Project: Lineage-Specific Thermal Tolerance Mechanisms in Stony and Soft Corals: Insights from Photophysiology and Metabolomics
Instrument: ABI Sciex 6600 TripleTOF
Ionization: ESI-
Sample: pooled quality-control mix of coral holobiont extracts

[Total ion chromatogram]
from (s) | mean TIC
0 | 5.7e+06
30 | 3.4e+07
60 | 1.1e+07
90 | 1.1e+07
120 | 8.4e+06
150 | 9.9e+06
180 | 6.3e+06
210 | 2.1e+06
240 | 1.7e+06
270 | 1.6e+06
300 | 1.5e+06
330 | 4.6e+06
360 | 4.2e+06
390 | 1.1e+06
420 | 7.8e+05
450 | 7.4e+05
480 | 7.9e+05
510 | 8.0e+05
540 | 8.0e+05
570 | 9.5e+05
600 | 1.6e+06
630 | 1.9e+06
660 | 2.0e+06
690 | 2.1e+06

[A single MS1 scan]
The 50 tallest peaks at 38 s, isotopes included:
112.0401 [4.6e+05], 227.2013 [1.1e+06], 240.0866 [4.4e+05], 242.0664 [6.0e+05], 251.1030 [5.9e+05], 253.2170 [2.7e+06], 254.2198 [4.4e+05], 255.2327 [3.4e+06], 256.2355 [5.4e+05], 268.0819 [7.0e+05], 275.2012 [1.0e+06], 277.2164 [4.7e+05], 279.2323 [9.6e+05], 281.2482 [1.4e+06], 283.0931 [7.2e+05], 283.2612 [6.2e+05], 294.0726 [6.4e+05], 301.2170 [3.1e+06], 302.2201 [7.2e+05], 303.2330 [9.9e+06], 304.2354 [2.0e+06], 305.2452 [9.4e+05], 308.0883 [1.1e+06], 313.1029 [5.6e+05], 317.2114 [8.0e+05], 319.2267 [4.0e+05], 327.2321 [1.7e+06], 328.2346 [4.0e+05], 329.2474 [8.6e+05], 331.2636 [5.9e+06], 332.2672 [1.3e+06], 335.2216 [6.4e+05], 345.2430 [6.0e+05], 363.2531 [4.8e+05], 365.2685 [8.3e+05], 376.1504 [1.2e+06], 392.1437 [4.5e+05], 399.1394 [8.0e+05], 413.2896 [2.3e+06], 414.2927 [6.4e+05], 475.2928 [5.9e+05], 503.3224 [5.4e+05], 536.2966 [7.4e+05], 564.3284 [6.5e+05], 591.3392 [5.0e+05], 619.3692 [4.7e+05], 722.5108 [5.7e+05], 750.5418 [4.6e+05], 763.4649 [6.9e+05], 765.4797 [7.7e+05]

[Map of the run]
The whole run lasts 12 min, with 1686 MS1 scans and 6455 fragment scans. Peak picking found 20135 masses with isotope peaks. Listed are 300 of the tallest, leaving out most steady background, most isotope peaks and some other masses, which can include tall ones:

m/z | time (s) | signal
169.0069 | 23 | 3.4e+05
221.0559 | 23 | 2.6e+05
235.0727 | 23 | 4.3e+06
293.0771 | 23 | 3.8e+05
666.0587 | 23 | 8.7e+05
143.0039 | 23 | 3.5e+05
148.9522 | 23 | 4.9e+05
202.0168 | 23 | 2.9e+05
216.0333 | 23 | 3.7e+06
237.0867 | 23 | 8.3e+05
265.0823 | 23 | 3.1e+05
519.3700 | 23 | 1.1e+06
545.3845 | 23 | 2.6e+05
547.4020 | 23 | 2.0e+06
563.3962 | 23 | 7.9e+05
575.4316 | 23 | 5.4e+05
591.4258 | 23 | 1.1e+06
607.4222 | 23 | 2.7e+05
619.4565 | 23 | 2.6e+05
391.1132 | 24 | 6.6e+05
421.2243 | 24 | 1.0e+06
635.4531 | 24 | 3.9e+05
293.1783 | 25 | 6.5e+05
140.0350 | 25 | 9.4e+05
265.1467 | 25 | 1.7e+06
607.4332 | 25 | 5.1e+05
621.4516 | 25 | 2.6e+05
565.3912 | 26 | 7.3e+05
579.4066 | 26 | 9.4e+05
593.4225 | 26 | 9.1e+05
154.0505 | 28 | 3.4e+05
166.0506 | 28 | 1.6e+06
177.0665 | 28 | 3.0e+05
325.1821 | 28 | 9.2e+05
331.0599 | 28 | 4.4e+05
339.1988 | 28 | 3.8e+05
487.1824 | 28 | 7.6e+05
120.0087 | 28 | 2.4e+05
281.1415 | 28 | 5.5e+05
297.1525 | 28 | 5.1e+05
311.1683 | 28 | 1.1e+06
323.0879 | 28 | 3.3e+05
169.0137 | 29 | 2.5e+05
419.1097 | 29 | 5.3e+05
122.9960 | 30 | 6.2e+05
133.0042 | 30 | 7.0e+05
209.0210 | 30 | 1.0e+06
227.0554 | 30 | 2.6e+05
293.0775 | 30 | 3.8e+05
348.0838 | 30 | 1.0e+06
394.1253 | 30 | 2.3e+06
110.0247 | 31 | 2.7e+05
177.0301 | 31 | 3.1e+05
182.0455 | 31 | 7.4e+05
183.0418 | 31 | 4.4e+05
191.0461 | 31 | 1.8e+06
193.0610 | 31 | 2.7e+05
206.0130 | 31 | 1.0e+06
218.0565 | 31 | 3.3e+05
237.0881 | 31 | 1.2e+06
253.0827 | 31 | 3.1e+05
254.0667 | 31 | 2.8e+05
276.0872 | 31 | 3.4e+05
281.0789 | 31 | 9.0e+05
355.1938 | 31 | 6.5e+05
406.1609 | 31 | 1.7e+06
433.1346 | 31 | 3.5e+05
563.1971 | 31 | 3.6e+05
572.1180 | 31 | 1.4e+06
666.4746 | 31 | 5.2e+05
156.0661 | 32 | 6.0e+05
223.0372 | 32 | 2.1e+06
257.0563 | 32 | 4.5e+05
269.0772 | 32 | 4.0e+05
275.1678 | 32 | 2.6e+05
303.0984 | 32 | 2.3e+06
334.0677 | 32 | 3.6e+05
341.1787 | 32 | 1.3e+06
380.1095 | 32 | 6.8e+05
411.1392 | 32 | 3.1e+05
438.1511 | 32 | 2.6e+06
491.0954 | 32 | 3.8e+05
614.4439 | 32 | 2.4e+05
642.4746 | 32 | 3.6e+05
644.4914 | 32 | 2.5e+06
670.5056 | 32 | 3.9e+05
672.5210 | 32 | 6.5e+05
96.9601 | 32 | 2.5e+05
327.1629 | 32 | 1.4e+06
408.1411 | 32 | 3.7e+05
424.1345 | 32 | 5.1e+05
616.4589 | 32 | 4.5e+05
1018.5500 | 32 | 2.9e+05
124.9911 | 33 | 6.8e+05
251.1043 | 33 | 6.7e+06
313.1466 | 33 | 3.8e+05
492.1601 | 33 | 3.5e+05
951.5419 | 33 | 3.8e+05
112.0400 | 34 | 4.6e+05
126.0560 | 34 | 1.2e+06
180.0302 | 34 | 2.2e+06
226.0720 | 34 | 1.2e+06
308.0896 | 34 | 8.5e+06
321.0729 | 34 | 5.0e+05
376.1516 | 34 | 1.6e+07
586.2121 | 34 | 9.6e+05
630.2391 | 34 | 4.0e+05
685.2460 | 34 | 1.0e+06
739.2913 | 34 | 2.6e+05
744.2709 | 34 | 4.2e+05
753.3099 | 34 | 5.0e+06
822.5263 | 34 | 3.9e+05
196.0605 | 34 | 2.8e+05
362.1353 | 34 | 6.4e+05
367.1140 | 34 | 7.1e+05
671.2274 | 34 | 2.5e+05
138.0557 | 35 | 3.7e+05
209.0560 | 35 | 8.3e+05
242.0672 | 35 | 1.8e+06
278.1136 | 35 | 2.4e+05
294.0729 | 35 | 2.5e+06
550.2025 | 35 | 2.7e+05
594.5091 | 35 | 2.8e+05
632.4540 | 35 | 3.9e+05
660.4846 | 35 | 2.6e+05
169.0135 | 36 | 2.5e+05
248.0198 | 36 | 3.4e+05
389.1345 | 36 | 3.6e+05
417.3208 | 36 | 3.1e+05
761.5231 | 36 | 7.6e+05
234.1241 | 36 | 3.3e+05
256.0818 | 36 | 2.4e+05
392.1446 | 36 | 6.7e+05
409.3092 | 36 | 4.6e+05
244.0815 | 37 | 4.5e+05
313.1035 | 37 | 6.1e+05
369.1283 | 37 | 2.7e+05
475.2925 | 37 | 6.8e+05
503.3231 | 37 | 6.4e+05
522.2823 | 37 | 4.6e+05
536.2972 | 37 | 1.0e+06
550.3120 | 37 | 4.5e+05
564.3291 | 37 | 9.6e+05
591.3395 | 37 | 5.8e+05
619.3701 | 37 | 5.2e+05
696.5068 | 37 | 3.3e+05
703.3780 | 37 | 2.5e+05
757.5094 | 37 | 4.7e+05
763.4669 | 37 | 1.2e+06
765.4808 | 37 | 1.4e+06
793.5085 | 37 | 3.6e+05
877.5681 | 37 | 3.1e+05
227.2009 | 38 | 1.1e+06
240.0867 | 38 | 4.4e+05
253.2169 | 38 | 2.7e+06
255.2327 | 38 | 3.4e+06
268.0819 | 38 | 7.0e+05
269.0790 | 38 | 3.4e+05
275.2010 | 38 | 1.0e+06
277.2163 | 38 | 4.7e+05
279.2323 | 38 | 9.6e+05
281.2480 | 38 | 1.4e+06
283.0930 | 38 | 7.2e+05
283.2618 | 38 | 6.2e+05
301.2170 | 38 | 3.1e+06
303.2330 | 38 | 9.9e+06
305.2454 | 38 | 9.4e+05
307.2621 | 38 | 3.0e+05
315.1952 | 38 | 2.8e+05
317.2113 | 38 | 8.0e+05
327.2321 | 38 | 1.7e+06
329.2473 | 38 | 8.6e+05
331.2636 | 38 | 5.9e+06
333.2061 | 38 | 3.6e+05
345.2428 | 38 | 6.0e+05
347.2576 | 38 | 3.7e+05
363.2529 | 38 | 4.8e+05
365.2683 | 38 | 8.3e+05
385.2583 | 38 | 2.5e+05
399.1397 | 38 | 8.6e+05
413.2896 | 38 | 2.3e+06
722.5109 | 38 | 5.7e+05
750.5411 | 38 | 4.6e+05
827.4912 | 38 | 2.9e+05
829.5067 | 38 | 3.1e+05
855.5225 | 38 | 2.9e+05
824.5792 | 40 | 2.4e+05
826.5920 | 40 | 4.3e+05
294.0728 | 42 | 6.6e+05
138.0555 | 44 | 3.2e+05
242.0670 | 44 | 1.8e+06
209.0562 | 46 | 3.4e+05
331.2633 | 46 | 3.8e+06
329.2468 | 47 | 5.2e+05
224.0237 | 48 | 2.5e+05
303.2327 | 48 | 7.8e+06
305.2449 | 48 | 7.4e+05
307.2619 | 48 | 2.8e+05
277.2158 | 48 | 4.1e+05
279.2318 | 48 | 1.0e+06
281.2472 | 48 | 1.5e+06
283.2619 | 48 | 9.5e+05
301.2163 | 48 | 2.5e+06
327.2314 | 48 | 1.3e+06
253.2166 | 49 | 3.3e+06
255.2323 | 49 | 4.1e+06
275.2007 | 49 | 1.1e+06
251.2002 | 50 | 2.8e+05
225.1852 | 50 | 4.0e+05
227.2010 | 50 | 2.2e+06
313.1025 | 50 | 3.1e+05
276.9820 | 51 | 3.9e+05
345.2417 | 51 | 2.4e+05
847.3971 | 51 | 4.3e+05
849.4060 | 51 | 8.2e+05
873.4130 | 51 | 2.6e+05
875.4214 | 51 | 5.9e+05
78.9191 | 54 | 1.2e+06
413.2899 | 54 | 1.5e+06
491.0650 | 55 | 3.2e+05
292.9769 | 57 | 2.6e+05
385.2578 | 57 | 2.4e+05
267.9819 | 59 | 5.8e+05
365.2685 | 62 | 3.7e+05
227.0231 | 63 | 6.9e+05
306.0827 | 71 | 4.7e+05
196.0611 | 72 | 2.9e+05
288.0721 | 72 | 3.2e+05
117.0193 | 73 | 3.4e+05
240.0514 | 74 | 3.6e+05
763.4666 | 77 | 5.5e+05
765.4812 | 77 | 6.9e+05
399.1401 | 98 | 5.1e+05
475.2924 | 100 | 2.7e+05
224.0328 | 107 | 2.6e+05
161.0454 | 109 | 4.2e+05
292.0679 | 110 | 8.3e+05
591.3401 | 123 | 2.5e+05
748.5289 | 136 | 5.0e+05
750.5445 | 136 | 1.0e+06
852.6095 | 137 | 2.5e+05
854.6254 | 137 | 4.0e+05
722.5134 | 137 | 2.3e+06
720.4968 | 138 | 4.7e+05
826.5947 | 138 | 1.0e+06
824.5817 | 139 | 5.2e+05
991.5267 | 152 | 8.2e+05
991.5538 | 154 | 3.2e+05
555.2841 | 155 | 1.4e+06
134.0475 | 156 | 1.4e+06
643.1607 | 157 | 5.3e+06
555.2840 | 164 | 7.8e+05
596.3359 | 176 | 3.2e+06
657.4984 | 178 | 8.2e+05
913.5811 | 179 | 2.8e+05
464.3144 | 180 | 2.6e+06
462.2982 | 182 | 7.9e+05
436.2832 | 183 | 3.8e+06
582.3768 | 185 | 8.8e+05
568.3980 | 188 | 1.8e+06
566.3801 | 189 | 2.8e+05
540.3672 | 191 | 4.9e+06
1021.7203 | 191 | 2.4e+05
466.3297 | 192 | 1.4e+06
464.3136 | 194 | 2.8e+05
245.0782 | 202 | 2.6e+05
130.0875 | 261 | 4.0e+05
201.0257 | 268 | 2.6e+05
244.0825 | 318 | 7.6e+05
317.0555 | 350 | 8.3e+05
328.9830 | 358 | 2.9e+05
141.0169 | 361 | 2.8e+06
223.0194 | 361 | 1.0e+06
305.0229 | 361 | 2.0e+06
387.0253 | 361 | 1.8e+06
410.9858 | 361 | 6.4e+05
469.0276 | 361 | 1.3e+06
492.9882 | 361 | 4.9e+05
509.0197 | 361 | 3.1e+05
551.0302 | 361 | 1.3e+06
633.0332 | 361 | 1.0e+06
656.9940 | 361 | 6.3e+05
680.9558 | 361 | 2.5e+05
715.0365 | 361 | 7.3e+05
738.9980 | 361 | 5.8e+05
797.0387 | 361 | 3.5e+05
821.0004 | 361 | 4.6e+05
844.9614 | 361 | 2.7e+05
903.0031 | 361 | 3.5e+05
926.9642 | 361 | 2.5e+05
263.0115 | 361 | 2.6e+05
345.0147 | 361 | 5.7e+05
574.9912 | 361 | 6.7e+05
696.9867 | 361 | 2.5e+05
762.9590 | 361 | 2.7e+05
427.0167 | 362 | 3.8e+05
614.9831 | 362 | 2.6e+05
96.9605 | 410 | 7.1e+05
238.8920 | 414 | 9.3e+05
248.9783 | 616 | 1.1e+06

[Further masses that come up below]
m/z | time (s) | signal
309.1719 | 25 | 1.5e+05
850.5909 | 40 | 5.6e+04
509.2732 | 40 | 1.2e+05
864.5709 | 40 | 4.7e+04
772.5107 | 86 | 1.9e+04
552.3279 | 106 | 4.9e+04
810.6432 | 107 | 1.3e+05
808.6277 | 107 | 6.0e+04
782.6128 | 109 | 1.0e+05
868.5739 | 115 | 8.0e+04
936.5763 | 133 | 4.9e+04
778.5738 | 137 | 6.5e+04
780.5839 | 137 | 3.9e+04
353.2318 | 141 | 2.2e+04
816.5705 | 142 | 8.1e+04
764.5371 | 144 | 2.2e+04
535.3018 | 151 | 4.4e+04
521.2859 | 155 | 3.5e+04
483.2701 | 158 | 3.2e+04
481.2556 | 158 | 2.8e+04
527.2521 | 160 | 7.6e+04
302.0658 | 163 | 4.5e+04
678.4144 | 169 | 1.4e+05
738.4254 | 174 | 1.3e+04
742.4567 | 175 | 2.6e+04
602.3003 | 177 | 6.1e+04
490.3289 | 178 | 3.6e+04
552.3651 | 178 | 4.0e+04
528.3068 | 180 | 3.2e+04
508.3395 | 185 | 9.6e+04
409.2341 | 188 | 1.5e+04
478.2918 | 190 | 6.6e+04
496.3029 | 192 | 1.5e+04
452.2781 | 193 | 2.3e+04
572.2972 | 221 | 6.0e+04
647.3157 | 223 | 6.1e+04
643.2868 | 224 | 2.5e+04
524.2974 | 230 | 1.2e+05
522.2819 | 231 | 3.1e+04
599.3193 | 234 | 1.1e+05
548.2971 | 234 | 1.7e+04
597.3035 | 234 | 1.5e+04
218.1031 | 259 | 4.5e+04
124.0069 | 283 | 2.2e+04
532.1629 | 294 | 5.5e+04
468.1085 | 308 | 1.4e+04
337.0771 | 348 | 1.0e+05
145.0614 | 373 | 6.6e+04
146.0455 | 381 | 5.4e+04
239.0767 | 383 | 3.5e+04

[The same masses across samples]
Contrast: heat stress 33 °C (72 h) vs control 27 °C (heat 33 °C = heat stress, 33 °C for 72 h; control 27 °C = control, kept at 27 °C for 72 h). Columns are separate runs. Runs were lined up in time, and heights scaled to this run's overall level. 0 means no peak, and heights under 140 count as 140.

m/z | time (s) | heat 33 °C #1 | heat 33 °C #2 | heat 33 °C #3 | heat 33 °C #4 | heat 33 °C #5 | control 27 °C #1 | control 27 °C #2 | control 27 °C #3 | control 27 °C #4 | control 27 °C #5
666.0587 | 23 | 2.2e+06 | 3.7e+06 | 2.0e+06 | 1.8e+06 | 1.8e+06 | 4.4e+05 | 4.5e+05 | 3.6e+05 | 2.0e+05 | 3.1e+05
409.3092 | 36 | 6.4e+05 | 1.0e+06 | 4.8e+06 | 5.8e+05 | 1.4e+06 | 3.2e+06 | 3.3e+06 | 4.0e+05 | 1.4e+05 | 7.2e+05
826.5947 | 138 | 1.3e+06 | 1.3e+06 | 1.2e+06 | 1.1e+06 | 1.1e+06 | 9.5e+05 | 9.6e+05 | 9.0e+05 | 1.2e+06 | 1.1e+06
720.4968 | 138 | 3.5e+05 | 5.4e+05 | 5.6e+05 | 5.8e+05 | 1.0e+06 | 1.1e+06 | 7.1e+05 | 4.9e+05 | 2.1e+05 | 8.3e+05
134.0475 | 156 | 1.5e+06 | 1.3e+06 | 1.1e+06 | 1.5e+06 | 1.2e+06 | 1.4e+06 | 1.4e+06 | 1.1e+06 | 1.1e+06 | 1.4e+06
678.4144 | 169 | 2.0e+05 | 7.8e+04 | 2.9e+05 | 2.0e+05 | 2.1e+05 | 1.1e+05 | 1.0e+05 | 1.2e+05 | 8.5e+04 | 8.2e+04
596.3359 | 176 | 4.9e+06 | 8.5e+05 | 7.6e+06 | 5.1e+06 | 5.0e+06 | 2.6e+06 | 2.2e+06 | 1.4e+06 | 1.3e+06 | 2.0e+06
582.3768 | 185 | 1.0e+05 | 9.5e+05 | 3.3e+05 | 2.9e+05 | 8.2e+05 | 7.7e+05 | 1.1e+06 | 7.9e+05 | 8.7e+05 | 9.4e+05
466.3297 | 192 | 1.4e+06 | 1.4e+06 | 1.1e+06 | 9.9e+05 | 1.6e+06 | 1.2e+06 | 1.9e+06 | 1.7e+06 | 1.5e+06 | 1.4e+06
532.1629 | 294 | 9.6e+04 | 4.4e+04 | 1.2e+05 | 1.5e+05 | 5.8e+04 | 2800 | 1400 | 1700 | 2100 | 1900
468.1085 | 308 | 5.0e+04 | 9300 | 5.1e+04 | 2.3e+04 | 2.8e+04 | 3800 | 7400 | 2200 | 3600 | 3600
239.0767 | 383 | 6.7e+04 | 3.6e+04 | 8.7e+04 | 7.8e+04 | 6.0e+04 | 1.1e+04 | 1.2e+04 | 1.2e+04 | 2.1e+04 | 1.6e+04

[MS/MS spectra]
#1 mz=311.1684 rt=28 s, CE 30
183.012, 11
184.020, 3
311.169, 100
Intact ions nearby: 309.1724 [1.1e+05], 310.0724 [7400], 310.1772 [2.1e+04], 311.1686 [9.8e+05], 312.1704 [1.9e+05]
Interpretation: Tentatively 4-undecan-2-ylbenzenesulfonic acid, CCCCCCCCCC(C)c1ccc(S(=O)(=O)O)cc1 or a related isomer (C17H28O3S, [M-H]-). Estimated probability 0.52. Class: Benzene and substituted derivatives.
Ranked candidates for C17H28O3S [M-H]-: 4-undecan-2-ylbenzenesulfonic acid, CCCCCCCCCC(C)c1ccc(S(=O)(=O)O)cc1 0.16; 4-undecan-3-ylbenzenesulfonic acid, CCCCCCCCC(CC)c1ccc(S(=O)(=O)O)cc1 0.05; C11-LAS, CCCCCCC(CCCC)c1ccc(S(=O)(=O)O)cc1 0.04; other 0.75
Fragment ions: 183.012 C8H7O3S-; 311.169 C17H27O3S- precursor

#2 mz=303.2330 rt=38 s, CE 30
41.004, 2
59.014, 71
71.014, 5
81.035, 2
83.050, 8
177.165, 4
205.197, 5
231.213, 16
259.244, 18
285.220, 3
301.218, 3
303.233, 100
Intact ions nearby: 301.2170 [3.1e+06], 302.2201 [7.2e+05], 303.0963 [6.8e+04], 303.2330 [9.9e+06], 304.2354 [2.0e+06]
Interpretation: [M-H]- of C20H32O2. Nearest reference: FA 20:4; the fit is partial. Compound class: fatty acid.
Fragment ions: 59.014 C2H3O2-; 71.014 C3H3O2-; 83.050 C5H7O-; 177.165 C13H21-; 205.197 C15H25-; 231.213 C17H27-; 259.244 C19H31-; 303.233 C20H31O2- precursor

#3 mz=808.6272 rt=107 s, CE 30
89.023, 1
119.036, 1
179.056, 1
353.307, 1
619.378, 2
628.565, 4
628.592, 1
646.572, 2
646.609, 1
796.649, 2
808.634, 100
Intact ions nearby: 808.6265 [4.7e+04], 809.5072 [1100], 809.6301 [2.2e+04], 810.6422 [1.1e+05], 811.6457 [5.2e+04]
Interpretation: Probably HexCer 41:3;O3, C47H87NO9, as [M-H]-. Estimated probability 0.87.
Fragment ions: 89.023 C3H5O3-; 119.036 C4H7O4-; 179.056 C6H11O6-; 353.307 C22H41O3-; 628.565 C41H74NO3-; 628.592 C38H78NO5-; 646.609 C42H80NO3-; 808.634 C47H86NO9- precursor

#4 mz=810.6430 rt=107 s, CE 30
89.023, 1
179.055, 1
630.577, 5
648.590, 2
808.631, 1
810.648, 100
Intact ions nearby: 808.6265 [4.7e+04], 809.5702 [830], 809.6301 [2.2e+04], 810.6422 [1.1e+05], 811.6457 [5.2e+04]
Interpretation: [M-H]- of HexCer 41:2;O3, C47H89NO9. Estimated probability 0.98.
Fragment ions: 89.023 C3H5O3-; 179.055 C6H11O6-; 648.590 C41H78NO4-; 810.648 C47H88NO9- precursor

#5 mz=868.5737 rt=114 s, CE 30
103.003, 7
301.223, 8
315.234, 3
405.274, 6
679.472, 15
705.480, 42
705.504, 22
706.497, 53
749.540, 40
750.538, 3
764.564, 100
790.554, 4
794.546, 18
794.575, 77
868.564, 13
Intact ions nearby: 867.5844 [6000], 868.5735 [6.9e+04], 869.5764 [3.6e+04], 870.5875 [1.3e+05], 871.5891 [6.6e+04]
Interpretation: Probably HexCer 37:2;O3, C43H81NO9, as [M+CF3COO]-. This ion alone may not settle the call. Estimated probability 0.77.
Fragment ions: 679.472 C37H66F3O7-; 705.504 C43H68F3O4-; 794.575 C43H79F3NO8-

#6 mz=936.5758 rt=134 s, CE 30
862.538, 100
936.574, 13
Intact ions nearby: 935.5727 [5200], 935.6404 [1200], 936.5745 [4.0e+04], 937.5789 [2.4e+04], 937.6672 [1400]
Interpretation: Probably PC 44:12, C52H80NO8P, as [M+CH3COO]-. Estimated probability 0.84.
Fragment ions: 862.538 C51H77NO8P-; 936.574 C54H83NO10P- precursor

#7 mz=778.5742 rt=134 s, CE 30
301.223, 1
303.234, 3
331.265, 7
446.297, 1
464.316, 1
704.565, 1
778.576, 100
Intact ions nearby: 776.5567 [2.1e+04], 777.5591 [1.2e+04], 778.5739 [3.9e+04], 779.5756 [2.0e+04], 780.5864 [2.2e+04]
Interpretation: [M-H]- of PE O-40:5, C45H82NO7P. Estimated probability 0.93.
Fragment ions: 303.234 C20H31O2-; 331.265 C22H35O2-; 464.316 C23H47NO6P-; 778.576 C45H81NO7P- precursor

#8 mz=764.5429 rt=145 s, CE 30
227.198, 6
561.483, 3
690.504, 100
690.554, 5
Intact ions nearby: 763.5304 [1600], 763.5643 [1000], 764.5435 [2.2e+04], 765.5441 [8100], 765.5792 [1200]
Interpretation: [M+CH3COO]- of PC 30:0, C38H76NO8P. Estimated probability 0.96.
Fragment ions: 690.504 C37H73NO8P-

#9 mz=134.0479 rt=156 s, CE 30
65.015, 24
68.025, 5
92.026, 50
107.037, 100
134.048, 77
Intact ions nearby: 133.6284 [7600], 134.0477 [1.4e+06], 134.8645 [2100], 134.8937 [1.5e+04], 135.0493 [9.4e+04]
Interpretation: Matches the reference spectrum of Adenine. Formula C5H5N5, ion [M-H]-, structure [nH]1cnc2ncnc(N)c12. Compound class: Imidazopyrimidines.
Fragment ions: 65.015 C3HN2-; 92.026 C4H2N3-; 107.037 C4H3N4-; 134.048 C5H4N5- precursor

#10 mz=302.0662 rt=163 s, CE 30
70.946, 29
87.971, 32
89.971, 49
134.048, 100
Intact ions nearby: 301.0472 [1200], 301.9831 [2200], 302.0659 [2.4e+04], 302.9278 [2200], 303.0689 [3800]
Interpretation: [M+Cl]- of C10H13N5O4, probably Adenosine, Nc1ncnc2c1ncn2C1OC(CO)C(O)C1O. Estimated probability 0.76.
Ranked candidates for C10H13N5O4 [M+Cl]-: Adenosine, Nc1ncnc2c1ncn2C1OC(CO)C(O)C1O 0.76; other 0.24

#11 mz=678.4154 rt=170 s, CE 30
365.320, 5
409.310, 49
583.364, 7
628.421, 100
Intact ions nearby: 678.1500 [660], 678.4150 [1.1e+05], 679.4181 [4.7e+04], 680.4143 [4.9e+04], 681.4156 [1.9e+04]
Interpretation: Tentatively CCC=CCC=CCC=CCC=CCC=CCC=CCC=CCCCCCC(=O)OCC(O)COC(OCC[N+](C)(C)C)C(=O)[O-] or a related isomer (C38H61NO7, [M+Cl]-). Estimated probability 0.66.
Fragment ions: 365.320 C27H41-; 628.421 C37H58NO7-

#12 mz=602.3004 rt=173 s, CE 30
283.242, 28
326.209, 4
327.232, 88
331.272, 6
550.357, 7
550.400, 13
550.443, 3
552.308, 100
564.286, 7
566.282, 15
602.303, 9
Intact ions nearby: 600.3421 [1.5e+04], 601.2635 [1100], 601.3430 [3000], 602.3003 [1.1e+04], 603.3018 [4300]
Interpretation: Tentatively the lipid LPC 22:6 (C30H50NO7P, [M+Cl]-). Estimated probability 0.66.
Fragment ions: 283.242 C21H31-; 564.286 C27H48ClNO7P-; 566.282 C30H46ClNO5P-; 602.303 C30H50ClNO7P- precursor

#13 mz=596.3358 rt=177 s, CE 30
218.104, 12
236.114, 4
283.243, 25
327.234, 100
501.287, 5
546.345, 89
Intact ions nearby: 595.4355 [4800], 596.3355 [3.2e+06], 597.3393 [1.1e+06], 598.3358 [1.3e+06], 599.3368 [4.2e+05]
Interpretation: Tentatively LDGCC 22:6, CCC=CCC=CCC=CCC=CCC=CCC=CCCC(=O)OCC(O)COC(OCC[N+](C)(C)C)C(=O)[O-] or a related isomer (C32H51NO7, [M+Cl]-). Estimated probability 0.52.
Fragment ions: 218.104 C9H16NO5-; 236.114 C9H18NO6-; 283.243 C21H31-; 327.234 C22H31O2-; 546.345 C31H48NO7-

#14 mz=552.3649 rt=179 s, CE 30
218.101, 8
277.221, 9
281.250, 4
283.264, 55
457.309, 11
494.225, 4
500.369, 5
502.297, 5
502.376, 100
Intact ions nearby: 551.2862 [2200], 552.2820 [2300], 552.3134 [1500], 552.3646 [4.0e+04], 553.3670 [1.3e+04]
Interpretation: Tentatively LDGCC 18:0, CCCCCCCCCCCCCCCCCC(=O)OCC(O)COC(OCC[N+](C)(C)C)C(=O)[O-] or a related isomer (C28H55NO7, [M+Cl]-). Estimated probability 0.56.
Fragment ions: 281.250 C18H33O2-; 283.264 C18H35O2-; 457.309 C26H46ClO4-; 502.376 C27H52NO7-

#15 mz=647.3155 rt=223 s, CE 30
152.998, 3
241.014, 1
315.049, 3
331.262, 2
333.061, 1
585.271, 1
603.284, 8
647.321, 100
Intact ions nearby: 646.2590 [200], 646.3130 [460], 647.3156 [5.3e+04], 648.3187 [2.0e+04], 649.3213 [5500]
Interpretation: [M-H]- of LPI 22:4, C31H53O12P (rule-based lipid annotation).
Fragment ions: 331.262 C22H35O2-; 647.321 C31H52O12P- precursor

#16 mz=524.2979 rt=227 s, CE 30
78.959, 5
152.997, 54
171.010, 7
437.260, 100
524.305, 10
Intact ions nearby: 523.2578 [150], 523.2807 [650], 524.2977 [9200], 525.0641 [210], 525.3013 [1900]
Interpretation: Probably LPS 18:0, C24H48NO9P, as [M-H]-.

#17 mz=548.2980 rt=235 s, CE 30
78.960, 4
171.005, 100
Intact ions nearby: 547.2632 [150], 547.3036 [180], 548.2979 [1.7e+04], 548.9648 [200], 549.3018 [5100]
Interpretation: Tentatively the lipid LPS 20:2 (C26H48NO9P, [M-H]-). Estimated probability 0.67.
Fragment ions: 78.960 O3P-; 171.005 C3H8O6P-

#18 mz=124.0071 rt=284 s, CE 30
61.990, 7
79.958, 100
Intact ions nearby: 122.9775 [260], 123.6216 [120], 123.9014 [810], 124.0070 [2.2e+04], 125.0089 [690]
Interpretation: [M-H]- of C2H7NO3S: Taurine, NCCS(=O)(=O)O. Estimated probability 0.93.
Ranked candidates for C2H7NO3S [M-H]-: Taurine, NCCS(=O)(=O)O 0.93; dimethylsulfamic acid, CN(C)S(=O)(=O)O 0.04; other 0.03

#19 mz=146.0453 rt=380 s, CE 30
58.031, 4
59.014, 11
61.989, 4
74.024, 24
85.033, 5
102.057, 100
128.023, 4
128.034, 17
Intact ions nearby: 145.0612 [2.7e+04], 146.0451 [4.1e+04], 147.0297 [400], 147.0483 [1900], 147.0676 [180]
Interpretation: glutamic acid, C5H9NO4, [M-H]-, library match (level 2). SMILES NC(CCC(=O)O)C(=O)O. Class: Carboxylic acids and derivatives.
Fragment ions: 74.024 C2H4NO2- glycinate; 102.057 C4H8NO2-; 128.034 C5H6NO3-

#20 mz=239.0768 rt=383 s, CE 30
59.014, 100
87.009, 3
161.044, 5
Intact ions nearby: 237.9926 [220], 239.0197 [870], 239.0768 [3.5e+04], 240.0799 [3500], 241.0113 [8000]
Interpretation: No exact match. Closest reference: myo-Inositol, OC1C(O)C(O)C(O)C(O)C1O ([M+HCOO]- 225.0616), shifted by +14.0157 (+CH2). So [M+HCOO]- of C7H14O6. Most simply one more CH2 (methylated form or homolog), position undetermined. The scaffold is a hypothesis.
Fragment ions: 59.014 C2H3O2-; 87.009 C3H3O3-; 161.044 C6H9O5-

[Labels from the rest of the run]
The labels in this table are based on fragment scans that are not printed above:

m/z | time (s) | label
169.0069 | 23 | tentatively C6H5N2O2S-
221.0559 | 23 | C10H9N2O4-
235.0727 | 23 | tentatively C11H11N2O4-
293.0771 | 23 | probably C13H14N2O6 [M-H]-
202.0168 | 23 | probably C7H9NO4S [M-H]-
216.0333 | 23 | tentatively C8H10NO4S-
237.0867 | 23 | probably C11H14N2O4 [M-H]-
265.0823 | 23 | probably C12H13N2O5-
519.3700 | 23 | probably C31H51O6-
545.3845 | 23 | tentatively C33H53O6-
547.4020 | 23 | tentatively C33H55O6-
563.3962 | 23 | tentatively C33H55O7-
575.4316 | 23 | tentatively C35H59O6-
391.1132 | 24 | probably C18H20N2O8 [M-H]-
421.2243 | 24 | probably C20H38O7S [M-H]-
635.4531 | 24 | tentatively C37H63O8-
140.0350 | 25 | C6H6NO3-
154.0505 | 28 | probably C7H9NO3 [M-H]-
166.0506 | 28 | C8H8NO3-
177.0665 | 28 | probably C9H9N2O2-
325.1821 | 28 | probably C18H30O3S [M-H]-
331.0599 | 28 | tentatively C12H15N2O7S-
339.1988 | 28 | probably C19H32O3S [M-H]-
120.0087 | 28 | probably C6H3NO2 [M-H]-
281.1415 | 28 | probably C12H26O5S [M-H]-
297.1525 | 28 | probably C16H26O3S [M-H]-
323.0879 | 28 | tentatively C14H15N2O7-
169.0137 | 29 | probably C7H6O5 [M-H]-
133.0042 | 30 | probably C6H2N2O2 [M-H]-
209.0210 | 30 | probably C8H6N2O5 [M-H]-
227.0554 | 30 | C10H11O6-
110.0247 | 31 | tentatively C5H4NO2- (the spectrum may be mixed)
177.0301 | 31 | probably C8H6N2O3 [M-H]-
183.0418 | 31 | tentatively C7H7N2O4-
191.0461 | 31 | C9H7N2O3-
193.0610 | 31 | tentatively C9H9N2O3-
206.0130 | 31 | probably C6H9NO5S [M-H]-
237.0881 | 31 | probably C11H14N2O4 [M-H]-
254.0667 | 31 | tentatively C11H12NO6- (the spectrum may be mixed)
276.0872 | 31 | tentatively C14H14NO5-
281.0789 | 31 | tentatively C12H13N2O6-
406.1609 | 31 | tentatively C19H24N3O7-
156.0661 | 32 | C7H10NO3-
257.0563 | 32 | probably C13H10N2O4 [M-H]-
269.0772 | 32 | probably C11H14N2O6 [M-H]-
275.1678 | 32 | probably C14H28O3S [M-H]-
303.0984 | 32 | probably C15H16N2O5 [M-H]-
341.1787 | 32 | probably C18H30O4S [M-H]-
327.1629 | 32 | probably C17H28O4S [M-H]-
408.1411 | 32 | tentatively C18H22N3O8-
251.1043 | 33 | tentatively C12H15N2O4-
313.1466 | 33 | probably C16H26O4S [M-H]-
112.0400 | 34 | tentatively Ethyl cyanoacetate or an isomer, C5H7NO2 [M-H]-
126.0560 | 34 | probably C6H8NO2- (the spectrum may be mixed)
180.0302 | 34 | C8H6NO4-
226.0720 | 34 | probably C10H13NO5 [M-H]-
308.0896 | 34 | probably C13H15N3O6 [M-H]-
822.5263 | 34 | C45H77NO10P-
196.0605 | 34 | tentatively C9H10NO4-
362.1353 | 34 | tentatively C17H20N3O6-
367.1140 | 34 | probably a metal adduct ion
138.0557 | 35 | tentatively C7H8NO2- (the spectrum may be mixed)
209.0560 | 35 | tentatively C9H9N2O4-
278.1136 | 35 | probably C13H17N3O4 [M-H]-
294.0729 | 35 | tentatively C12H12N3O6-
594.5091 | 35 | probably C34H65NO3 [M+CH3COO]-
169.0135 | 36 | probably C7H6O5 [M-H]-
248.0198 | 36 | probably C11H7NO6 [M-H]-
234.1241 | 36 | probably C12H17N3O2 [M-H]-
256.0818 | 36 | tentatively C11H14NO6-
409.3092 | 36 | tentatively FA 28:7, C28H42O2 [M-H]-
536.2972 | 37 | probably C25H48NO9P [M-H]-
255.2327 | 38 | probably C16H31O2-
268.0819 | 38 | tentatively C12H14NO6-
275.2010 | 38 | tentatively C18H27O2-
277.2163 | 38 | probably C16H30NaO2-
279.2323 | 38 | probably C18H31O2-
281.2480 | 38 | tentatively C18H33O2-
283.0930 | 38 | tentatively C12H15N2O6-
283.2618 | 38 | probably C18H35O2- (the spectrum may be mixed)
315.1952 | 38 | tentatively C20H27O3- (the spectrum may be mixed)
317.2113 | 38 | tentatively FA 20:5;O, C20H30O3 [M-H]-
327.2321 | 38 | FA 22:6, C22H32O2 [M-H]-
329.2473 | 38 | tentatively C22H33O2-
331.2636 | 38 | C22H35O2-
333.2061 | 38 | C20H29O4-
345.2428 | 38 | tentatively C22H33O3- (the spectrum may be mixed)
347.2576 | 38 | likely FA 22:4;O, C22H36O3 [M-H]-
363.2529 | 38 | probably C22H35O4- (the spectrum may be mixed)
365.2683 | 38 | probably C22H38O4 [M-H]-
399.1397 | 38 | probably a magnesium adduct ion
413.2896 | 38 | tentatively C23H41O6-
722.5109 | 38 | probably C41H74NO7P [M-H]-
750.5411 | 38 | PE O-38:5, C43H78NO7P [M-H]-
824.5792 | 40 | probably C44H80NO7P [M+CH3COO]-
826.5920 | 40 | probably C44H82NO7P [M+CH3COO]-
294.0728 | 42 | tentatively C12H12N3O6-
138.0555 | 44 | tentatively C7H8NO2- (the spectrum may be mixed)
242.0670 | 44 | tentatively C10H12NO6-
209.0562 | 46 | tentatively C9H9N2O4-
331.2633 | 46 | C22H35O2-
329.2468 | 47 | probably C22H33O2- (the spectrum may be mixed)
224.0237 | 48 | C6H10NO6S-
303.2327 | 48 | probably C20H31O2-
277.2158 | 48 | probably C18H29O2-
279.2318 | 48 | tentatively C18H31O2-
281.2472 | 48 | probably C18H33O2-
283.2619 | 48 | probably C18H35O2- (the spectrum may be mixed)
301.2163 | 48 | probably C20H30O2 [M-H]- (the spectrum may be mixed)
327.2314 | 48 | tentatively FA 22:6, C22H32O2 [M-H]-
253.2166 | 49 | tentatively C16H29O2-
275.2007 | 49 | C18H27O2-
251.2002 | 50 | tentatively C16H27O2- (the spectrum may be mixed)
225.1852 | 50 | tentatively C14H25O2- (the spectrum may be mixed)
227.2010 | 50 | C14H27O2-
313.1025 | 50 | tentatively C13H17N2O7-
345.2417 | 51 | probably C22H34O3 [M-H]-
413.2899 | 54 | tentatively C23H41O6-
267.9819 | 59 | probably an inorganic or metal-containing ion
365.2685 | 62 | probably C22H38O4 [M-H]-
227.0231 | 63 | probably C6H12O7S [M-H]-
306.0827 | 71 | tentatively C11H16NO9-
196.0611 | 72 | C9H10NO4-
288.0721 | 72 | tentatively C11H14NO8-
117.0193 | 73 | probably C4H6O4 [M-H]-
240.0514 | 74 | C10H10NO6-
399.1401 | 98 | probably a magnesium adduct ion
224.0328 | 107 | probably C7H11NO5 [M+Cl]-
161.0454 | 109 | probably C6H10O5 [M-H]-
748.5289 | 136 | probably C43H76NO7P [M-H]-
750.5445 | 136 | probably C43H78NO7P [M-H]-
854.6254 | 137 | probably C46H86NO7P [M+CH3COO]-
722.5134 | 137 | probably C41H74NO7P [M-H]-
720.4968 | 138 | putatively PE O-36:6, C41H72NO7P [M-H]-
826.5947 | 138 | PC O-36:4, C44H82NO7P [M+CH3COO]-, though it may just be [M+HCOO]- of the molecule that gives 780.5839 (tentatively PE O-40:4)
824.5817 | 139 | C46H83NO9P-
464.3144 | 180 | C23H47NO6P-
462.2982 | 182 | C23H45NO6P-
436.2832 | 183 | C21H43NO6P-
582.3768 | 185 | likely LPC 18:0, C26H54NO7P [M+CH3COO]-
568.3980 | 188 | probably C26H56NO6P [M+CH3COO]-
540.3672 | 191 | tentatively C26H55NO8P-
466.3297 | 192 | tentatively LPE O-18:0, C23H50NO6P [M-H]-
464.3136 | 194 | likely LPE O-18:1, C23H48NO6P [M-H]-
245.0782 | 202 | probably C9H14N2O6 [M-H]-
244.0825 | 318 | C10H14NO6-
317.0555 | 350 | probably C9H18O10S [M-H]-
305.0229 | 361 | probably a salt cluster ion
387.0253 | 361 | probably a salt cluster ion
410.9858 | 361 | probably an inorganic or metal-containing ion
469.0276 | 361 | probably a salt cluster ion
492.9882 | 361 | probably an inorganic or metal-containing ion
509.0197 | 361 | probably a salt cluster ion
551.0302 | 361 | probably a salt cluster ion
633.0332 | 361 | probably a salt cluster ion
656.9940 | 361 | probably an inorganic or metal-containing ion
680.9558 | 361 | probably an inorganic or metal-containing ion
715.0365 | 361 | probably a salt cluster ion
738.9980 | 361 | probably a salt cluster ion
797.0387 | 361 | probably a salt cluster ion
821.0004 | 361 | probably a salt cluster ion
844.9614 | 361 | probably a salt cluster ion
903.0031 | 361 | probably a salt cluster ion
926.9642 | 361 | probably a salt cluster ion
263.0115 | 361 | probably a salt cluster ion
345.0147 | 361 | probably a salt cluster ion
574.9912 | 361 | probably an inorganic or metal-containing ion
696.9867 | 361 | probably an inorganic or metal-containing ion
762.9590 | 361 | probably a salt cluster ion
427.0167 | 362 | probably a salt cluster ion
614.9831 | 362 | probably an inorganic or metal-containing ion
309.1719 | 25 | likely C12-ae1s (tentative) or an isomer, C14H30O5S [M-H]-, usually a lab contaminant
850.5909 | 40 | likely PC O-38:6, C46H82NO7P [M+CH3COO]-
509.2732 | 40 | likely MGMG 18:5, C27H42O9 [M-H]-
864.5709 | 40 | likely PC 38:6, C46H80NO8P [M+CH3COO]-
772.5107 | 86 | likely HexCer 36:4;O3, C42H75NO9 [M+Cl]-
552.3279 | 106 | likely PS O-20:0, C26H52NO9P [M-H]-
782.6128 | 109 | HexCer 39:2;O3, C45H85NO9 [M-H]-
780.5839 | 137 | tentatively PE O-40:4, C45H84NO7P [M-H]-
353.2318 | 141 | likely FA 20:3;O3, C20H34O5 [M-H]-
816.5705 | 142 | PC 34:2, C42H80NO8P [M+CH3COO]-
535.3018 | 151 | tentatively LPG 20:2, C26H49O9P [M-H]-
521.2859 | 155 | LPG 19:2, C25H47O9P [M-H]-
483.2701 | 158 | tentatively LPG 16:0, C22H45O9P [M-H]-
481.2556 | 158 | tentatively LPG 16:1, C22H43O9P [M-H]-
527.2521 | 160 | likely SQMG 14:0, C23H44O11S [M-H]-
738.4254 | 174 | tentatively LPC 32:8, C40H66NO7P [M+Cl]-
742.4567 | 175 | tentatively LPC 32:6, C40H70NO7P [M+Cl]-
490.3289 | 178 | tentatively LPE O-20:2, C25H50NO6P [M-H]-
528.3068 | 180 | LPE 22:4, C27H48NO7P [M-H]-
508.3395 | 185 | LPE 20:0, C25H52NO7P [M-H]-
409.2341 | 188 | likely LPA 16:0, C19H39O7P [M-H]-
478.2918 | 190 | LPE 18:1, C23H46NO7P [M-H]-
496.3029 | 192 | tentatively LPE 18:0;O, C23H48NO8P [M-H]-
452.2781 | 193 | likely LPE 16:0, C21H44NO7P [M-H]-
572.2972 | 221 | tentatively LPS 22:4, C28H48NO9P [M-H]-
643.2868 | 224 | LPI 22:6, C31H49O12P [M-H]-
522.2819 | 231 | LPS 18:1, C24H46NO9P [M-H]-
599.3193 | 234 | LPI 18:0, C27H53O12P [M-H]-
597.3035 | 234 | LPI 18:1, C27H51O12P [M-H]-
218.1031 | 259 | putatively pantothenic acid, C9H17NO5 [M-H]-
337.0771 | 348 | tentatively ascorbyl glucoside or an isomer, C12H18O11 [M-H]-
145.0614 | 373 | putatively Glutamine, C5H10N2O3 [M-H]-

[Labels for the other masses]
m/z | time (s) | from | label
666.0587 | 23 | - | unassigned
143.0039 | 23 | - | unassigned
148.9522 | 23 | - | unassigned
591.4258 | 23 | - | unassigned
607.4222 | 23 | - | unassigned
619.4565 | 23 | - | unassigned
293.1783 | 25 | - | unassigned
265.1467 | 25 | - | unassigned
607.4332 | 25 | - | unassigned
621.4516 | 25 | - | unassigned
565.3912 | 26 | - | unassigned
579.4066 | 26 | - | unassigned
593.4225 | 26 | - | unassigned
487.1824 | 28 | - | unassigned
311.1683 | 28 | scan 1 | tentatively 4-undecan-2-ylbenzenesulfonic acid or an isomer, C17H28O3S [M-H]-, usually a lab contaminant
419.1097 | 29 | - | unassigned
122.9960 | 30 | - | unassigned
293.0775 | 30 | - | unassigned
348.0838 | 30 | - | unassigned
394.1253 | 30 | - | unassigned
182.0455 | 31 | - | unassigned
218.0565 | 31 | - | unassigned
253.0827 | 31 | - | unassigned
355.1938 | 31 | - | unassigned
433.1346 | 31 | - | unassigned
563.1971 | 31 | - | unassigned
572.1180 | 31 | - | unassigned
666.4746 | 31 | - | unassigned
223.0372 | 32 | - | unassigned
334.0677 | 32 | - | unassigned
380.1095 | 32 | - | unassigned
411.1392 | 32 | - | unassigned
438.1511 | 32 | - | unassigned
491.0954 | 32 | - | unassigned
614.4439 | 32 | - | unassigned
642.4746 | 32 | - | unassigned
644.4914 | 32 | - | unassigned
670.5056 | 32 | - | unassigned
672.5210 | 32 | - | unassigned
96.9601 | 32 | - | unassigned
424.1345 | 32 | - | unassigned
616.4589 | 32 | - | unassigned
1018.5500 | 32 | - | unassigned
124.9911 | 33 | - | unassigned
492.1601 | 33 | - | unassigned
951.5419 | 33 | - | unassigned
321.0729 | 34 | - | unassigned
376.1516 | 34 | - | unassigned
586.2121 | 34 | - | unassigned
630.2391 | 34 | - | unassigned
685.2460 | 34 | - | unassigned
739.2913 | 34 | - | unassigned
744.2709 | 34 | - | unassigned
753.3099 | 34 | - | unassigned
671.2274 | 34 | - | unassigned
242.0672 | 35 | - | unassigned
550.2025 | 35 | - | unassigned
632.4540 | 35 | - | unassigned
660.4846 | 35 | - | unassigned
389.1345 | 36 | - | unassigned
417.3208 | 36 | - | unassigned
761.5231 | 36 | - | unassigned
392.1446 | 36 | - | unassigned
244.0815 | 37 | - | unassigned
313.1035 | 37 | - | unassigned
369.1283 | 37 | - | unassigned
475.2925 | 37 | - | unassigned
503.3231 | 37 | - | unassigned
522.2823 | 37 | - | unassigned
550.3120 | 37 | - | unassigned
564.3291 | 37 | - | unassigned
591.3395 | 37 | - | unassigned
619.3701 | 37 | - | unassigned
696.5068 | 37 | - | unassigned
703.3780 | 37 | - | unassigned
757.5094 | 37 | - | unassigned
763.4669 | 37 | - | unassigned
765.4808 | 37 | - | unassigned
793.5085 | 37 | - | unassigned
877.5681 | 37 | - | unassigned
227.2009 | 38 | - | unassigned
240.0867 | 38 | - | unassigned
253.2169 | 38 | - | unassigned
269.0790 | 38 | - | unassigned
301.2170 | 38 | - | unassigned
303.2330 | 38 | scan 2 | tentatively FA 20:4 or an isomer, C20H32O2 [M-H]-
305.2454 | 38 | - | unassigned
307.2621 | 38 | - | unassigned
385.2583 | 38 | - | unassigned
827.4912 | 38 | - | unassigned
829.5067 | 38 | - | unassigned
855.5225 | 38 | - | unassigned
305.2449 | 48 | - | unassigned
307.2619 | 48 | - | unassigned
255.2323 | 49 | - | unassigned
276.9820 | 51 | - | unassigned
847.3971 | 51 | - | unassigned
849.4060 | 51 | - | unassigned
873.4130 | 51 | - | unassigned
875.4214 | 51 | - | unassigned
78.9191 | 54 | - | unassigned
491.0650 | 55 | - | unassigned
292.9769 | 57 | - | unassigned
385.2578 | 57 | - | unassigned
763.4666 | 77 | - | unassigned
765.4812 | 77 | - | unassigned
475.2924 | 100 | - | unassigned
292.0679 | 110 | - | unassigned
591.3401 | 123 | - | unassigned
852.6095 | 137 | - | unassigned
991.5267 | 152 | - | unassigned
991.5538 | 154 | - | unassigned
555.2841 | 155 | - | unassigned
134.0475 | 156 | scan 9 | putatively Adenine, C5H5N5 [M-H]-
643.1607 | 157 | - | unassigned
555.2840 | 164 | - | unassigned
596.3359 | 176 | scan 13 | tentatively LDGCC 22:6 or an isomer, C32H51NO7 [M+Cl]-
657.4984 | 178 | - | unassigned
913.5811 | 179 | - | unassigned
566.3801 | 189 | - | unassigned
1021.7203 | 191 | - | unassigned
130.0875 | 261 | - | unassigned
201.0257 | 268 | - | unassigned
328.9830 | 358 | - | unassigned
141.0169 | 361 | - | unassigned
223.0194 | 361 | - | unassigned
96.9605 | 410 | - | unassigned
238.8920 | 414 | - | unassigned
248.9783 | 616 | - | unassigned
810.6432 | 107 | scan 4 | HexCer 41:2;O3, C47H89NO9 [M-H]-
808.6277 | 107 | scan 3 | likely HexCer 41:3;O3, C47H87NO9 [M-H]-
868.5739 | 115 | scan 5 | likely HexCer 37:2;O3, C43H81NO9 [M+CF3COO]-
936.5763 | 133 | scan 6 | likely PC 44:12, C52H80NO8P [M+CH3COO]-
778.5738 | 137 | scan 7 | PE O-40:5, C45H82NO7P [M-H]-
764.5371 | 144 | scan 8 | PC 30:0, C38H76NO8P [M+CH3COO]-
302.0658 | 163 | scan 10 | likely Adenosine, C10H13N5O4 [M+Cl]-
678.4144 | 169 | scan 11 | tentatively CCC=CCC=CCC=CCC=CCC=CCC=CCC=CCCCCCC(=O)OCC(O)COC(OCC[N+](C)(C)C)C(=O)[O-] or an isomer, C38H61NO7 [M+Cl]-
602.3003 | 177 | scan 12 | tentatively LPC 22:6, C30H50NO7P [M+Cl]-
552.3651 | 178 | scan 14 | tentatively LDGCC 18:0 or an isomer, C28H55NO7 [M+Cl]-
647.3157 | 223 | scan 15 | LPI 22:4, C31H53O12P [M-H]-
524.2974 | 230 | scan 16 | likely LPS 18:0, C24H48NO9P [M-H]-
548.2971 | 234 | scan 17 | tentatively LPS 20:2, C26H48NO9P [M-H]-
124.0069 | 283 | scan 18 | Taurine, C2H7NO3S [M-H]-
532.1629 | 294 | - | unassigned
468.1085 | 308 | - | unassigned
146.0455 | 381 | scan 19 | putatively glutamic acid, C5H9NO4 [M-H]-
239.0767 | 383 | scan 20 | probably C7H14O6 [M+HCOO]-

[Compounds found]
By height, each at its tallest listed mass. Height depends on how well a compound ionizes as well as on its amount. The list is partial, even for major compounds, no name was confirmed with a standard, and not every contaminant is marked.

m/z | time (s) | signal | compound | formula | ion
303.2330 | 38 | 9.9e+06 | tentatively FA 20:4 or an isomer | C20H32O2 | [M-H]-
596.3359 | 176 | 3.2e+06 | tentatively LDGCC 22:6 or an isomer | C32H51NO7 | [M+Cl]-
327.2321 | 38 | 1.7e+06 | FA 22:6 | C22H32O2 | [M-H]-
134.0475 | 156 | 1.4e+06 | putatively Adenine | C5H5N5 | [M-H]-
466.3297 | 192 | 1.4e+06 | tentatively LPE O-18:0 | C23H50NO6P | [M-H]-
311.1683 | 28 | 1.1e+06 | tentatively 4-undecan-2-ylbenzenesulfonic acid or an isomer, usually a lab contaminant | C17H28O3S | [M-H]-
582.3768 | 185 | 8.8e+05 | likely LPC 18:0 | C26H54NO7P | [M+CH3COO]-
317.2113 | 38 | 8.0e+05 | tentatively FA 20:5;O | C20H30O3 | [M-H]-
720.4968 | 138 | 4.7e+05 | putatively PE O-36:6 | C41H72NO7P | [M-H]-
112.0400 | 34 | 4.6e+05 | tentatively Ethyl cyanoacetate or an isomer | C5H7NO2 | [M-H]-
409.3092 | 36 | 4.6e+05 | tentatively FA 28:7 | C28H42O2 | [M-H]-
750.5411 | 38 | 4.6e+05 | PE O-38:5 | C43H78NO7P | [M-H]-
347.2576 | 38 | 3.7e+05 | likely FA 22:4;O | C22H36O3 | [M-H]-
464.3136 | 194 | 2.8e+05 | likely LPE O-18:1 | C23H48NO6P | [M-H]-
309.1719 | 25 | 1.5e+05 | likely C12-ae1s (tentative) or an isomer, usually a lab contaminant | C14H30O5S | [M-H]-
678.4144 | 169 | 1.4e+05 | tentatively CCC=CCC=CCC=CCC=CCC=CCC=CCC=CCCCCCC(=O)OCC(O)COC(OCC[N+](C)(C)C)C(=O)[O-] or an isomer | C38H61NO7 | [M+Cl]-
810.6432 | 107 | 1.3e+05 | HexCer 41:2;O3 | C47H89NO9 | [M-H]-
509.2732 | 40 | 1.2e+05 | likely MGMG 18:5 | C27H42O9 | [M-H]-
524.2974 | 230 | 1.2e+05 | likely LPS 18:0 | C24H48NO9P | [M-H]-
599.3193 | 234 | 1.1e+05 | LPI 18:0 | C27H53O12P | [M-H]-
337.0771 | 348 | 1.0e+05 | tentatively ascorbyl glucoside or an isomer | C12H18O11 | [M-H]-
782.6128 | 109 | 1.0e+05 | HexCer 39:2;O3 | C45H85NO9 | [M-H]-
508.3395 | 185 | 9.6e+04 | LPE 20:0 | C25H52NO7P | [M-H]-
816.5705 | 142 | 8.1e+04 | PC 34:2 | C42H80NO8P | [M+CH3COO]-
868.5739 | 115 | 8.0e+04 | likely HexCer 37:2;O3 | C43H81NO9 | [M+CF3COO]-
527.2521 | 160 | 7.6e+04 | likely SQMG 14:0 | C23H44O11S | [M-H]-
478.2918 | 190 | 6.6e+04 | LPE 18:1 | C23H46NO7P | [M-H]-
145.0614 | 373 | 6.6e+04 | putatively Glutamine | C5H10N2O3 | [M-H]-
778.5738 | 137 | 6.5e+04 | PE O-40:5 | C45H82NO7P | [M-H]-
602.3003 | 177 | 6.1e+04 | tentatively LPC 22:6 | C30H50NO7P | [M+Cl]-
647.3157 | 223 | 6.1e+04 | LPI 22:4 | C31H53O12P | [M-H]-
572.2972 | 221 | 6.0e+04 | tentatively LPS 22:4 | C28H48NO9P | [M-H]-
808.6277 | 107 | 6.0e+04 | likely HexCer 41:3;O3 | C47H87NO9 | [M-H]-
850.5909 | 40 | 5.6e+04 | likely PC O-38:6 | C46H82NO7P | [M+CH3COO]-
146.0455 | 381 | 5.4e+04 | putatively glutamic acid | C5H9NO4 | [M-H]-
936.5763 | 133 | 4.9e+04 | likely PC 44:12 | C52H80NO8P | [M+CH3COO]-
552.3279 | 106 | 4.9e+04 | likely PS O-20:0 | C26H52NO9P | [M-H]-
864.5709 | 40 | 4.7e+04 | likely PC 38:6 | C46H80NO8P | [M+CH3COO]-
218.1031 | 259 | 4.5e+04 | putatively pantothenic acid | C9H17NO5 | [M-H]-
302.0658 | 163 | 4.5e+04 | likely Adenosine | C10H13N5O4 | [M+Cl]-
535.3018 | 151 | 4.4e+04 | tentatively LPG 20:2 | C26H49O9P | [M-H]-
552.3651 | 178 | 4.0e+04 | tentatively LDGCC 18:0 or an isomer | C28H55NO7 | [M+Cl]-
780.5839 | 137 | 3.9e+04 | tentatively PE O-40:4 | C45H84NO7P | [M-H]-
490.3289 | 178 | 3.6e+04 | tentatively LPE O-20:2 | C25H50NO6P | [M-H]-
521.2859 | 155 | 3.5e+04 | LPG 19:2 | C25H47O9P | [M-H]-
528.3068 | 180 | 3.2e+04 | LPE 22:4 | C27H48NO7P | [M-H]-
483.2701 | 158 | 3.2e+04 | tentatively LPG 16:0 | C22H45O9P | [M-H]-
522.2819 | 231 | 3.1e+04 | LPS 18:1 | C24H46NO9P | [M-H]-
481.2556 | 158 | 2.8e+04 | tentatively LPG 16:1 | C22H43O9P | [M-H]-
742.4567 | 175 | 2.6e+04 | tentatively LPC 32:6 | C40H70NO7P | [M+Cl]-
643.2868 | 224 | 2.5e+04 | LPI 22:6 | C31H49O12P | [M-H]-
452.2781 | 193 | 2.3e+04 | likely LPE 16:0 | C21H44NO7P | [M-H]-
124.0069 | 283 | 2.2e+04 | Taurine | C2H7NO3S | [M-H]-
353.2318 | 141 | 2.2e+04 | likely FA 20:3;O3 | C20H34O5 | [M-H]-
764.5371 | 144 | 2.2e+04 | PC 30:0 | C38H76NO8P | [M+CH3COO]-
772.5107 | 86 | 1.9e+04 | likely HexCer 36:4;O3 | C42H75NO9 | [M+Cl]-
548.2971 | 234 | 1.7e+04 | tentatively LPS 20:2 | C26H48NO9P | [M-H]-
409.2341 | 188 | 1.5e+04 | likely LPA 16:0 | C19H39O7P | [M-H]-
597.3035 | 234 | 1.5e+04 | LPI 18:1 | C27H51O12P | [M-H]-
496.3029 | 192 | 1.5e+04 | tentatively LPE 18:0;O | C23H48NO8P | [M-H]-
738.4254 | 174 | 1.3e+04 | tentatively LPC 32:8 | C40H66NO7P | [M+Cl]-

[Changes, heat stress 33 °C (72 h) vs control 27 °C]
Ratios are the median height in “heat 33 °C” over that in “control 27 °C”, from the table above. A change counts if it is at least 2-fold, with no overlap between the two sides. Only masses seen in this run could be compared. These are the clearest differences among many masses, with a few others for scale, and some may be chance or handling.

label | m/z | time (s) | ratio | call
unassigned | 532.1629 | 294 | 51 | more in heat 33 °C
unassigned | 468.1085 | 308 | 7.8 | more in heat 33 °C
probably C7H14O6 [M+HCOO]- | 239.0767 | 383 | 5.6 | more in heat 33 °C
unassigned | 666.0587 | 23 | 5.6 | more in heat 33 °C
tentatively LDGCC 22:6 or an isomer, C32H51NO7 [M+Cl]- | 596.3359 | 176 | 2.5 | not clearly different
tentatively CCC=CCC=CCC=CCC=CCC=CCC=CCC=CCCCCCC(=O)OCC(O)COC(OCC[N+](C)(C)C)C(=O)[O-] or an isomer, C38H61NO7 [M+Cl]- | 678.4144 | 169 | 2 | not clearly different
tentatively FA 28:7, C28H42O2 [M-H]- | 409.3092 | 36 | 1.4 | not clearly different
PC O-36:4, C44H82NO7P [M+CH3COO]-, though it may just be [M+HCOO]- of the molecule that gives 780.5839 (tentatively PE O-40:4) | 826.5947 | 138 | 1.2 | not clearly different
tentatively LPE O-18:0, C23H50NO6P [M-H]- | 466.3297 | 192 | 0.93 | not clearly different
putatively Adenine, C5H5N5 [M-H]- | 134.0475 | 156 | 0.93 | not clearly different
putatively PE O-36:6, C41H72NO7P [M-H]- | 720.4968 | 138 | 0.79 | not clearly different
likely LPC 18:0, C26H54NO7P [M+CH3COO]- | 582.3768 | 185 | 0.38 | not clearly different